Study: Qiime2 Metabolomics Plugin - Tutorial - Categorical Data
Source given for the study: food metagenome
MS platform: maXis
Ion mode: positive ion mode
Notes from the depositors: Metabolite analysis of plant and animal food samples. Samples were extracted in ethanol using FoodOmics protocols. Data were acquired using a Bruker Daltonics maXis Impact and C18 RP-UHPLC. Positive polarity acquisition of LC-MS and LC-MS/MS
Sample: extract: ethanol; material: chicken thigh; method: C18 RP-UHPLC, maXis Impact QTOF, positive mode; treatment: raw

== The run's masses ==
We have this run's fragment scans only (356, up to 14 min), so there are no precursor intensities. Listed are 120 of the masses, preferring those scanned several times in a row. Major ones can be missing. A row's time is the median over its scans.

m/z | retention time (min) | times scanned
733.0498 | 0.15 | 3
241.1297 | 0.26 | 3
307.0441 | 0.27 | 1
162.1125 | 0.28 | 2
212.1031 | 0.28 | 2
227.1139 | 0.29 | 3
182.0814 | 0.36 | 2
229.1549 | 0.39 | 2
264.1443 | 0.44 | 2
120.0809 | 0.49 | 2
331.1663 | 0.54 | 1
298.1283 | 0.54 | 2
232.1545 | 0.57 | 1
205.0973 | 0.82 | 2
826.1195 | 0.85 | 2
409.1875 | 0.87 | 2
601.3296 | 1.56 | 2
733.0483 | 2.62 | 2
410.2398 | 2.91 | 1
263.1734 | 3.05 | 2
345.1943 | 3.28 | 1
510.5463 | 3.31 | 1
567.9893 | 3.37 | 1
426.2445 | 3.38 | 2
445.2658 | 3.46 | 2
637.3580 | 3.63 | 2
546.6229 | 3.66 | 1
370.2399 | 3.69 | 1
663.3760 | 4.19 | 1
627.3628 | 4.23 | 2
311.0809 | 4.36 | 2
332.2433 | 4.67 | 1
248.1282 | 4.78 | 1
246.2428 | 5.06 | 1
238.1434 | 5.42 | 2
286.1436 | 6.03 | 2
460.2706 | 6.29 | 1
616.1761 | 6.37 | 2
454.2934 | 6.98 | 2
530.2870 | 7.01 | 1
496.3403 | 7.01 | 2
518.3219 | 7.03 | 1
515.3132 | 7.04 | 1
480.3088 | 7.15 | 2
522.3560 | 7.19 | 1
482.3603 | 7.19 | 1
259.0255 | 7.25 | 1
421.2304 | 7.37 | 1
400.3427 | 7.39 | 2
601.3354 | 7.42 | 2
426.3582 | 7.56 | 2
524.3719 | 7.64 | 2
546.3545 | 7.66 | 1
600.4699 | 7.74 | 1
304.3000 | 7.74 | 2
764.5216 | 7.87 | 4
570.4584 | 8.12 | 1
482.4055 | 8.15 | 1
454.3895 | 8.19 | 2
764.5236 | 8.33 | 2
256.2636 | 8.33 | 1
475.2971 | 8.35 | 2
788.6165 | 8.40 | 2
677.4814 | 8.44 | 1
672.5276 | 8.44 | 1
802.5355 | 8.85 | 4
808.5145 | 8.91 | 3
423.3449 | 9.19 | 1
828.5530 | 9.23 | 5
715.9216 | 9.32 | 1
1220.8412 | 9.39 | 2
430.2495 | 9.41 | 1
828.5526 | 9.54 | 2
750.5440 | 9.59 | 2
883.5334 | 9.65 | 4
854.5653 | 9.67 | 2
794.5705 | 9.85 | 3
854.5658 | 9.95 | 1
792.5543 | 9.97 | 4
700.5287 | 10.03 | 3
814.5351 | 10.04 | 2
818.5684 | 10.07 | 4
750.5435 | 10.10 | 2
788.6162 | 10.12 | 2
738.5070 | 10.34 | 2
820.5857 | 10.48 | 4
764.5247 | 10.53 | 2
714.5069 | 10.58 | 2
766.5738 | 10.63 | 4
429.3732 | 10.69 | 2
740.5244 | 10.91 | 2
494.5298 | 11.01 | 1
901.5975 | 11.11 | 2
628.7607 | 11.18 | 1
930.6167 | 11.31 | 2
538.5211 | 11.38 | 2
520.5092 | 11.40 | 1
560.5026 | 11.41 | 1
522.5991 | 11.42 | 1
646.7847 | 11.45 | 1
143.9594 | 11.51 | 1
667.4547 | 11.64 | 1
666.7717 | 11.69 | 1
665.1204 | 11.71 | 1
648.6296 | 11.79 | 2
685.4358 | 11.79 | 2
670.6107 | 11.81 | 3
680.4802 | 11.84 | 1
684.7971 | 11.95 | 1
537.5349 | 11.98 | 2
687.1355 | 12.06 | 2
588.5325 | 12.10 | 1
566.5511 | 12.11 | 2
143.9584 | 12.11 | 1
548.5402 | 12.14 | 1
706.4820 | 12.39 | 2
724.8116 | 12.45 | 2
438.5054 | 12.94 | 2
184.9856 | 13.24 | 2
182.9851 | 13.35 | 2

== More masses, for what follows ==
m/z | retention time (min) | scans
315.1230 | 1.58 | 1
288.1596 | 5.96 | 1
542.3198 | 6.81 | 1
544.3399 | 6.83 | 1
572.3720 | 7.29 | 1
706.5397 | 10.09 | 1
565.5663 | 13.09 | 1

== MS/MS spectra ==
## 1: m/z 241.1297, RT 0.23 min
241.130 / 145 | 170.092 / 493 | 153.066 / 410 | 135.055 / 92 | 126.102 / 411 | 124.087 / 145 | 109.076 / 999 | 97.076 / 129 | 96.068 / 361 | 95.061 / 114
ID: Level 2: Anserine | C10H16N4O3 | [M+H]+ | Cn1cncc1CC(N=C(O)CCN)C(=O)O.
Fragment ions:
241.130 = C10H17N4O3+ (precursor)
170.092 = C7H12N3O2+ (C3H5NO lost)
153.066 = C7H9N2O2+ (piece *C(Cc1cncn1C)C(=O)O)
135.055 = C7H7N2O+ (C3H10N2O2 lost)
126.102 = C6H12N3+ (C4H5NO3 lost)
124.087 = C6H10N3+ (C4H7NO3 lost)
109.076 = C6H9N2+ (C4H8N2O3 lost)
97.076 = C5H9N2+ (piece *Cc1cncn1C)
95.061 = C5H7N2+ (piece *Cc1cncn1C)

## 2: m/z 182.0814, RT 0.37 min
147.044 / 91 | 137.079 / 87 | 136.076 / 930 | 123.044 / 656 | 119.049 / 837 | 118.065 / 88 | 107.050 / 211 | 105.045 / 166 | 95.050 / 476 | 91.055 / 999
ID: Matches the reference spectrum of Tyrosine. Formula C9H11NO3, ion [M+H]+, structure NC(Cc1ccc(O)cc1)C(=O)O. Compound class: Organic acids and derivatives > Carboxylic acids and derivatives.
Fragment ions:
147.044 = C9H7O2+ (H2O + NH3 lost)
136.076 = C8H10NO+ tyrosine immonium
123.044 = C7H7O2+ (C2H5NO lost)
119.049 = C8H7O+ (CH5NO2 lost)
118.065 = C8H8N+ (CH2O2 + H2O lost)
107.050 = C7H7O+ hydroxybenzyl
95.050 = C6H7O+ (piece *c1ccc(O)cc1)
91.055 = C7H7+ benzyl/tropylium

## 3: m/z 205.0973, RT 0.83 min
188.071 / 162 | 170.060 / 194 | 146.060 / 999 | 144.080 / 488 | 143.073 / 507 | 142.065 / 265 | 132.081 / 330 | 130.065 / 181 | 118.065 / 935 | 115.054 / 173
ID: Putatively Tryptophan (C11H12N2O2, [M+H]+): NC(Cc1c[nH]c2ccccc12)C(=O)O.
Fragment ions:
188.071 = C11H10NO2+ (NH3 lost)
170.060 = C11H8NO+ (H2O + NH3 lost)
146.060 = C9H8NO+ (C2H5NO lost)
144.080 = C10H10N+ (CH3NO2 lost)
143.073 = C10H9N+•
142.065 = C10H8N+ (CH5NO2 lost)
132.081 = C9H10N+ (piece *Cc1c[nH]c2ccccc12)
130.065 = C9H8N+ indolylmethyl (quinolinium)
118.065 = C8H8N+ (piece *c1c[nH]c2ccccc12)
115.054 = C9H7+ (C2H6N2O2 lost)

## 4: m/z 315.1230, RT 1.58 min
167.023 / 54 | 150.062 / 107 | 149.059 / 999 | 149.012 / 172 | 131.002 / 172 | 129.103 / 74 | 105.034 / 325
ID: [M+H]+ of C18H18O5, probably Diethylene glycol dibenzoate, O=C(OCCOCCOC(=O)c1ccccc1)c1ccccc1.
Fragment ions:
149.059 = C9H9O2+ (piece *CCOC(=O)c1ccccc1)
105.034 = C7H5O+ benzoyl
Structure candidates for C18H18O5 [M+H]+, most likely first:
Diethylene glycol dibenzoate, O=C(OCCOCCOC(=O)c1ccccc1)c1ccccc1 (83%)
other (17%)

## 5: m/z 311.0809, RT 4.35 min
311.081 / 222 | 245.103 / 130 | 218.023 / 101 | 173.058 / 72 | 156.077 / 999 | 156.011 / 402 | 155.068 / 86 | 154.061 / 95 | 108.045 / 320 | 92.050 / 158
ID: [M+H]+ of C12H14N4O4S, probably Sulfadimethoxine, COc1cc(NS(=O)(=O)c2ccc(N)cc2)nc(OC)n1.
Fragment ions:
311.081 = C12H15N4O4S+ (precursor)
245.103 = C12H13N4O2+ (H2O2S lost)
218.023 = C6H8N3O4S+ (piece *S(=O)(=O)Nc1cc(OC)nc(OC)n1)
156.077 = C6H10N3O2+ (piece *Nc1cc(OC)nc(OC)n1)
156.011 = C6H6NO2S+ (piece *S(=O)(=O)c1ccc(N)cc1)
154.061 = C6H8N3O2+ (piece *Nc1cc(OC)nc(OC)n1)
108.045 = C6H6NO+
92.050 = C6H6N+ (piece *c1ccc(N)cc1)
Structure candidates for C12H14N4O4S [M+H]+, most likely first:
Sulfadimethoxine, COc1cc(NS(=O)(=O)c2ccc(N)cc2)nc(OC)n1 (79%)
sulphamoprine, COc1cc(OC)nc(NS(=O)(=O)c2ccc(N)cc2)n1 (9%)
Sulfadoxine, COc1ncnc(NS(=O)(=O)c2ccc(N)cc2)c1OC (5%)
other (7%)

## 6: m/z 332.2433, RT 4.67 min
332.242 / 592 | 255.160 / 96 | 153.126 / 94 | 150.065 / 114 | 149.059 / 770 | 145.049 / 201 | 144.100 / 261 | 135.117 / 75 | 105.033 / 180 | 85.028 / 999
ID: [M+H]+ of CAR 10:0;O, C17H33NO5 (rule-based lipid annotation).
Fragment ions:
332.242 = C17H34NO5+ (precursor)
255.160 = C14H23O4+
149.059 = C9H9O2+
145.049 = C6H9O4+ (C11H25NO lost)
135.117 = C10H15+
105.033 = C7H5O+
85.028 = C4H5O2+

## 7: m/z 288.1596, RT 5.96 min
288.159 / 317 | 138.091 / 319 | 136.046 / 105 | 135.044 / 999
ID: [M+H]+ of Piperanine (C17H21NO3); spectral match. O=C(C=CCCc1ccc2c(c1)OCO2)N1CCCCC1. Class: Organoheterocyclic compounds > Benzodioxoles.
Fragment ions:
288.159 = C17H22NO3+ (precursor)
138.091 = C8H12NO+ (piece *C=CC(=O)N1CCCCC1)
135.044 = C8H7O2+ methylenedioxybenzyl or methoxybenzoyl

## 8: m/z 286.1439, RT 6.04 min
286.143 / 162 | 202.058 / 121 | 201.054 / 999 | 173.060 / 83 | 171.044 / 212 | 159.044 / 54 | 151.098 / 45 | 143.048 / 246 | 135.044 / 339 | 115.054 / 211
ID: Neutral formula C17H19NO3 ([M+H]+); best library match Piperine, SMILES C(C=Cc1ccc2c(c1)OCO2)=CC(=O)N1CCCCC1. (Alkaloids and derivatives).
Fragment ions:
286.143 = C17H20NO3+ (precursor)
201.054 = C12H9O3+ (piece *C(=O)C=CC=Cc1ccc2c(c1)OCO2)
173.060 = C11H9O2+ (piece *C=CC=Cc1ccc2c(c1)OCO2)
171.044 = C11H7O2+ (C6H13NO lost)
159.044 = C10H7O2+ (C7H13NO lost)
143.048 = C10H7O+ (C7H13NO2 lost)
135.044 = C8H7O2+ (C9H13NO lost)
115.054 = C9H7+ (C8H13NO3 lost)

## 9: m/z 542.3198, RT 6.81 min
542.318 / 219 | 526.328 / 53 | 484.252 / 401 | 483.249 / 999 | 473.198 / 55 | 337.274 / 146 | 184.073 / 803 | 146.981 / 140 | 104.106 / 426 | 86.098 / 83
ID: Likely the lipid LPC 18:2 (C26H50NO7P, [M+Na]+).
Fragment ions:
483.249 = C23H41NaO7P+ (C3H9N lost)
337.274 = C21H37O3+
146.981 = C2H5NaO4P+
104.106 = C5H14NO+

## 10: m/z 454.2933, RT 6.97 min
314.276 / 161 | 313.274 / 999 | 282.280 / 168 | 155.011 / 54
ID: Fragments are those of a lysophosphatidylethanolamine. Mass fits LPE 16:0, C21H44NO7P, as [M+H]+.
Fragment ions:
313.274 = C19H37O3+ (C2H8NO4P lost)
155.011 = C3H8O5P+

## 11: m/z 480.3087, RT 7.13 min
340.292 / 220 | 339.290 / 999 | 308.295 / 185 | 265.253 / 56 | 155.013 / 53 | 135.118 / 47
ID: LPE 18:1, C23H46NO7P, [M+H]+; lysophosphatidylethanolamine by its class-specific fragments. The chain is known only by its carbons and double bonds.
Fragment ions:
339.290 = C21H39O3+ (C2H8NO4P lost)
308.295 = C20H38NO+ (C3H9O6P lost)
265.253 = C18H33O+

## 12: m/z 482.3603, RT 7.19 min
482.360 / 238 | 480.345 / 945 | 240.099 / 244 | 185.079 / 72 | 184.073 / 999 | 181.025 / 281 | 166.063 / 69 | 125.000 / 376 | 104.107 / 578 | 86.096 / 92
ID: Likely the lipid LPC O-16:0 (C24H52NO6P, [M+H]+).
Fragment ions:
482.360 = C24H53NO6P+ (precursor)
240.099 = C8H19NO5P+
184.073 = C5H15NO4P+
181.025 = C5H10O5P+
166.063 = C5H13NO3P+
125.000 = C2H6O4P+
104.107 = C5H14NO+
86.096 = C5H12N+

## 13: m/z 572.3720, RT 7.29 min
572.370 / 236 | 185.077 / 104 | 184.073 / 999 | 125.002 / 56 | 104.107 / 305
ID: lysophosphatidylcholine; LPC 22:4; C30H54NO7P; [M+H]+.
Fragment ions:
572.370 = C30H55NO7P+ (precursor)
184.073 = C5H15NO4P+
104.107 = C5H14NO+

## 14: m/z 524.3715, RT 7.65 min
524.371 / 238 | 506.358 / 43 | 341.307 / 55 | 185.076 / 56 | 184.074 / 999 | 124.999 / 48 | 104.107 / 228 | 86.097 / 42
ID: Level 3: LPC 18:0 | C26H54NO7P | [M+H]+. The spectrum gives chain length, not branching or attachment site.
Fragment ions:
524.371 = C26H55NO7P+ (precursor)
184.074 = C5H15NO4P+
124.999 = C2H6O4P+
104.107 = C5H14NO+
86.097 = C5H12N+

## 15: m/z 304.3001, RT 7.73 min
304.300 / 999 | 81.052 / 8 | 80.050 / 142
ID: Cetylpyridinium, CCCCCCCCCCCCCCCC[n+]1ccccc1 or a close isomer (C21H38N, [M]+). Class: Pyridines and derivatives.
Fragment ions:
304.300 = C21H38N+ (precursor)
80.050 = C5H6N+

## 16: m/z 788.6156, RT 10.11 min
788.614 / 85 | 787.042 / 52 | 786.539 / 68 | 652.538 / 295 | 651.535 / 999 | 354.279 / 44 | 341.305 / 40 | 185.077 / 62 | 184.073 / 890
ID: [M+H]+ of PC 36:1, C44H86NO8P (rule-based lipid annotation).
Fragment ions:
788.614 = C44H87NO8P+ (precursor)
651.535 = C43H71O4+
354.279 = C24H36NO+
341.305 = C21H41O3+
184.073 = C5H15NO4P+

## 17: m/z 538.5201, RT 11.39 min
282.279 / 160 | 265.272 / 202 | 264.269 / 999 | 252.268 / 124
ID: Level 3: Cer 18:1;O2/16:0 | C34H67NO3 | [M+H]+.
Fragment ions:
282.279 = C18H36NO+
264.269 = C18H34N+
252.268 = C17H34N+

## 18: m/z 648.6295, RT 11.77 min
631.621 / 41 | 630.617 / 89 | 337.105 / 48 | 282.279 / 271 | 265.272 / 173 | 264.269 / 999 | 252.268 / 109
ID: [M+H]+ of Cer 18:1;O2/24:1, C42H81NO3 (rule-based lipid annotation).
Fragment ions:
630.617 = C42H80NO2+ (H2O lost)
282.279 = C18H36NO+
264.269 = C18H34N+
252.268 = C17H34N+

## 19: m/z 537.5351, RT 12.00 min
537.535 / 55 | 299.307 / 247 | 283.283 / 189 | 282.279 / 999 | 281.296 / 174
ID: [M+H]+ of C34H68N2O2; a weak lead is N-[2-(hexadecanoylamino)ethyl]hexadecanamide, CCCCCCCCCCCCCCCC(=O)NCCNC(=O)CCCCCCCCCCCCCCC or something close to it. Class: Fatty Acyls.
Fragment ions:
537.535 = C34H69N2O2+ (precursor)
282.279 = C18H36NO+

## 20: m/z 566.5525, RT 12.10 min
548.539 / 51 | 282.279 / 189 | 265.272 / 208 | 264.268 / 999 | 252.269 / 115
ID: Lipid: Cer 18:1;O2/18:0 (C36H71NO3, [M+H]+).
Fragment ions:
548.539 = C36H70NO2+ (H2O lost)
282.279 = C18H36NO+
264.268 = C18H34N+
252.269 = C17H34N+

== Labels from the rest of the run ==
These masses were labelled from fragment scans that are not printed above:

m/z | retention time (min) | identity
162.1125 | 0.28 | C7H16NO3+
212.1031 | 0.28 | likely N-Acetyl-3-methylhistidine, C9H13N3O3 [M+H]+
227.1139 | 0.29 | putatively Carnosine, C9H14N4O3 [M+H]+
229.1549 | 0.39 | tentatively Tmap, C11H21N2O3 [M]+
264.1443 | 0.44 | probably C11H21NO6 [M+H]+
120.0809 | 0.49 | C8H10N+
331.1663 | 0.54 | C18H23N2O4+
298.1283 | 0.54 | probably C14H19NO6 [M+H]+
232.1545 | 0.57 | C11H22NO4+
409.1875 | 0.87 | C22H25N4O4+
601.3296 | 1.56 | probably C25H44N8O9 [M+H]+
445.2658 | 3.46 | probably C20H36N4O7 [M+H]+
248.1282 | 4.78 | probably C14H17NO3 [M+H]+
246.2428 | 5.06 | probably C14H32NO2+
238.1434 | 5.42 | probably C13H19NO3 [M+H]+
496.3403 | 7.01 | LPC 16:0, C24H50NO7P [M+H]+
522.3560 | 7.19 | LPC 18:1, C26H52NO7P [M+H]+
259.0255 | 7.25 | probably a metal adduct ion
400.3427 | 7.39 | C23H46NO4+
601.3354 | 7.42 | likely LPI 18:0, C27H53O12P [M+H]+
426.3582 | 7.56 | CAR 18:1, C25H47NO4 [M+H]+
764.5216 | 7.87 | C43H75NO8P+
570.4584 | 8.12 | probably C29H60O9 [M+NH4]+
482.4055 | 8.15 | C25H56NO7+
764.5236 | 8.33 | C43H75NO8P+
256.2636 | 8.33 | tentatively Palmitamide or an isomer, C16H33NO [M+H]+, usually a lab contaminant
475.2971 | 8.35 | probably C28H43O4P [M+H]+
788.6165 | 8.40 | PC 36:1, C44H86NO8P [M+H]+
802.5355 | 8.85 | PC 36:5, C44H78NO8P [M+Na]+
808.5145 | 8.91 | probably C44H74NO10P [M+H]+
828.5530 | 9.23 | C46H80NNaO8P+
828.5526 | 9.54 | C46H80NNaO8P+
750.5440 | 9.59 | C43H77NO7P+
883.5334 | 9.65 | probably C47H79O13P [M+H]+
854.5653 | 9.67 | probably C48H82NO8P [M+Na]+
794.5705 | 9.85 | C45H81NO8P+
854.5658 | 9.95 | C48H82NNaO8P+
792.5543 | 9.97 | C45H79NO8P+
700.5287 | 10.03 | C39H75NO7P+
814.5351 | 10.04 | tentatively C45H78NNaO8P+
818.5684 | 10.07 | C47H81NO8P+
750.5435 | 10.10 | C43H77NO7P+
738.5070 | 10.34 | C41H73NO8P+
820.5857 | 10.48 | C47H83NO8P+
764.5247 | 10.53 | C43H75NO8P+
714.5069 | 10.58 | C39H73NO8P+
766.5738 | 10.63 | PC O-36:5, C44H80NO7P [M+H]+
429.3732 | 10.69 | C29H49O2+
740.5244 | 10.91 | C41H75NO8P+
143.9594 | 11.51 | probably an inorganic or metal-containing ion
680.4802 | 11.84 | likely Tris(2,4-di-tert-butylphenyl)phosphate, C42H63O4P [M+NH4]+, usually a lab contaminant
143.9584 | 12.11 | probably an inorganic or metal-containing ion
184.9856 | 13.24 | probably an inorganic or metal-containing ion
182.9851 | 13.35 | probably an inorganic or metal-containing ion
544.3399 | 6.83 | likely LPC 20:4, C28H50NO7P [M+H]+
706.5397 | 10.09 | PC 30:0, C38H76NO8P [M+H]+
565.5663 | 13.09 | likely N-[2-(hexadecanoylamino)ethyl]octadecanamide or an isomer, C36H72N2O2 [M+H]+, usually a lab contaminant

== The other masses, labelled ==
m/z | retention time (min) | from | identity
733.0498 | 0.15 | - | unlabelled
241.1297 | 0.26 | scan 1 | putatively Anserine, C10H16N4O3 [M+H]+
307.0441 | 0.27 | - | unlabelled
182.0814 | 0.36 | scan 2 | putatively Tyrosine, C9H11NO3 [M+H]+
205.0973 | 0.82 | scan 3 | putatively Tryptophan, C11H12N2O2 [M+H]+
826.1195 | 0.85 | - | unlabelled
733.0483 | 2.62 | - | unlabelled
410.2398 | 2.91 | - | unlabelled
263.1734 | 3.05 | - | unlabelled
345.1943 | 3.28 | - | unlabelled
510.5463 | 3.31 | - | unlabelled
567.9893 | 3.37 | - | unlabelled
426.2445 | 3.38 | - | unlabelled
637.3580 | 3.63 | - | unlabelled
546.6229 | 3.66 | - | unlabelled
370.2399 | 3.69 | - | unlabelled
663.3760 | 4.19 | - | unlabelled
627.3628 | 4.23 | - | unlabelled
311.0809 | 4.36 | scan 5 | likely Sulfadimethoxine, C12H14N4O4S [M+H]+, often an added standard
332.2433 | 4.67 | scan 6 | CAR 10:0;O, C17H33NO5 [M+H]+
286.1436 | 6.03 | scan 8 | putatively Piperine, C17H19NO3 [M+H]+
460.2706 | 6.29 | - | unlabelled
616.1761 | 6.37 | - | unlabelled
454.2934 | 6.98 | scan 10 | LPE 16:0, C21H44NO7P [M+H]+
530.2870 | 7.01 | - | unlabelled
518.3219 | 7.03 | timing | probably [M+Na]+ of the molecule that gives 496.3403 (LPC 16:0)
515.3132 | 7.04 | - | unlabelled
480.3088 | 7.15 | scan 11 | LPE 18:1, C23H46NO7P [M+H]+
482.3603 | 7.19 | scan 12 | likely LPC O-16:0, C24H52NO6P [M+H]+
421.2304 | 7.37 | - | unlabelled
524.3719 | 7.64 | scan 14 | LPC 18:0, C26H54NO7P [M+H]+
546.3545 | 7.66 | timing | probably [M+Na]+ of the molecule that gives 524.3719 (LPC 18:0)
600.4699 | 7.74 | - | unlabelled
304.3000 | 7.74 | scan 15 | Cetylpyridinium or an isomer, C21H38N [M]+, usually a lab contaminant
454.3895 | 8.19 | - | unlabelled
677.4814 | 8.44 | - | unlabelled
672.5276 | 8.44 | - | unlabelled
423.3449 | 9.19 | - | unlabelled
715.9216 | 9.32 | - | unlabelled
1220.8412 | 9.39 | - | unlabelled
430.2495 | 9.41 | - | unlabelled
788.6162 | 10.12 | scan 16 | PC 36:1, C44H86NO8P [M+H]+
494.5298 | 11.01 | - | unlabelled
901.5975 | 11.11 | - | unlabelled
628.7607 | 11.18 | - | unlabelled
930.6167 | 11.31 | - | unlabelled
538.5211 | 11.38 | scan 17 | Cer 18:1;O2/16:0, C34H67NO3 [M+H]+
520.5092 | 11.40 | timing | probably [M+H-H2O]+ of the molecule that gives 538.5211 (Cer 18:1;O2/16:0)
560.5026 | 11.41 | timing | probably [M+Na]+ of the molecule that gives 538.5211 (Cer 18:1;O2/16:0)
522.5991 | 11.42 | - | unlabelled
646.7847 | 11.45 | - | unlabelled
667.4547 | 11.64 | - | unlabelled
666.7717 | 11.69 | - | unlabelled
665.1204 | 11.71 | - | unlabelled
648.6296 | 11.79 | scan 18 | Cer 18:1;O2/24:1, C42H81NO3 [M+H]+
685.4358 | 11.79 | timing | probably [M+Na]+ of the molecule that gives 680.4802 (likely Tris(2,4-di-tert-butylphenyl)phosphate), usually a lab contaminant
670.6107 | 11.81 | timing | probably [M+Na]+ of the molecule that gives 648.6296 (Cer 18:1;O2/24:1)
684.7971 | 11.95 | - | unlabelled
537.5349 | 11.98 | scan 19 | tentatively N-[2-(hexadecanoylamino)ethyl]hexadecanamide or an isomer, C34H68N2O2 [M+H]+, usually a lab contaminant
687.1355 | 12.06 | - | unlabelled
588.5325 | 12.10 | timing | probably [M+Na]+ of the molecule that gives 566.5511 (Cer 18:1;O2/18:0)
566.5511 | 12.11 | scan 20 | Cer 18:1;O2/18:0, C36H71NO3 [M+H]+
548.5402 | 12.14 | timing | probably [M+H-H2O]+ of the molecule that gives 566.5511 (Cer 18:1;O2/18:0)
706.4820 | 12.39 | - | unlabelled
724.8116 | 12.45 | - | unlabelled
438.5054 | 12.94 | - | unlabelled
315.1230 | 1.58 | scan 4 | likely Diethylene glycol dibenzoate, C18H18O5 [M+H]+, usually a lab contaminant
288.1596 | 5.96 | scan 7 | putatively Piperanine, C17H21NO3 [M+H]+
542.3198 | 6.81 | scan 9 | likely LPC 18:2, C26H50NO7P [M+Na]+
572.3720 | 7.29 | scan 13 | LPC 22:4, C30H54NO7P [M+H]+

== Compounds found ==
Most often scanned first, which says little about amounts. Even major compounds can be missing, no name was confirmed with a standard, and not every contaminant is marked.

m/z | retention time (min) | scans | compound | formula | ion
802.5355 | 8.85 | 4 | PC 36:5 | C44H78NO8P | [M+Na]+
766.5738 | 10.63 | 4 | PC O-36:5 | C44H80NO7P | [M+H]+
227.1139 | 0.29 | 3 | putatively Carnosine | C9H14N4O3 | [M+H]+
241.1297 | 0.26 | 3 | putatively Anserine | C10H16N4O3 | [M+H]+
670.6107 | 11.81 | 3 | Cer 18:1;O2/24:1 | C42H81NO3 | probably [M+Na]+
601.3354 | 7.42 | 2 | likely LPI 18:0 | C27H53O12P | [M+H]+
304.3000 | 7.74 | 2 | Cetylpyridinium or an isomer, usually a lab contaminant | C21H38N | [M]+
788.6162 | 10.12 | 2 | PC 36:1 | C44H86NO8P | [M+H]+
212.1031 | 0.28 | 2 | likely N-Acetyl-3-methylhistidine | C9H13N3O3 | [M+H]+
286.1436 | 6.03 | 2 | putatively Piperine | C17H19NO3 | [M+H]+
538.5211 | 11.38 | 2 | Cer 18:1;O2/16:0 | C34H67NO3 | [M+H]+
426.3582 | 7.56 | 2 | CAR 18:1 | C25H47NO4 | [M+H]+
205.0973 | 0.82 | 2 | putatively Tryptophan | C11H12N2O2 | [M+H]+
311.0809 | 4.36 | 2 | likely Sulfadimethoxine, often an added standard | C12H14N4O4S | [M+H]+
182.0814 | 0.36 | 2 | putatively Tyrosine | C9H11NO3 | [M+H]+
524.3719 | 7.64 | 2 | LPC 18:0 | C26H54NO7P | [M+H]+
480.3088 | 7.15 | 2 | LPE 18:1 | C23H46NO7P | [M+H]+
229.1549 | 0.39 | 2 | tentatively Tmap | C11H21N2O3 | [M]+
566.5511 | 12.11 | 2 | Cer 18:1;O2/18:0 | C36H71NO3 | [M+H]+
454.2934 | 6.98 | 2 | LPE 16:0 | C21H44NO7P | [M+H]+
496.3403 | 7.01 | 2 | LPC 16:0 | C24H50NO7P | [M+H]+
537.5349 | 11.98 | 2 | tentatively N-[2-(hexadecanoylamino)ethyl]hexadecanamide or an isomer, usually a lab contaminant | C34H68N2O2 | [M+H]+
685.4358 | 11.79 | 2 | likely Tris(2,4-di-tert-butylphenyl)phosphate, usually a lab contaminant | C42H63O4P | probably [M+Na]+
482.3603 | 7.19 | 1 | likely LPC O-16:0 | C24H52NO6P | [M+H]+
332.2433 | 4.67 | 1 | CAR 10:0;O | C17H33NO5 | [M+H]+
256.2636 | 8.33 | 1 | tentatively Palmitamide or an isomer, usually a lab contaminant | C16H33NO | [M+H]+
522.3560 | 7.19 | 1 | LPC 18:1 | C26H52NO7P | [M+H]+
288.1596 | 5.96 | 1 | putatively Piperanine | C17H21NO3 | [M+H]+
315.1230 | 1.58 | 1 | likely Diethylene glycol dibenzoate, usually a lab contaminant | C18H18O5 | [M+H]+
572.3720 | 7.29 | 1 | LPC 22:4 | C30H54NO7P | [M+H]+
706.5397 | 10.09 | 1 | PC 30:0 | C38H76NO8P | [M+H]+
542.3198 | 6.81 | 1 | likely LPC 18:2 | C26H50NO7P | [M+Na]+
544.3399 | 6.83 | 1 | likely LPC 20:4 | C28H50NO7P | [M+H]+
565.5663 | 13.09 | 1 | likely N-[2-(hexadecanoylamino)ethyl]octadecanamide or an isomer, usually a lab contaminant | C36H72N2O2 | [M+H]+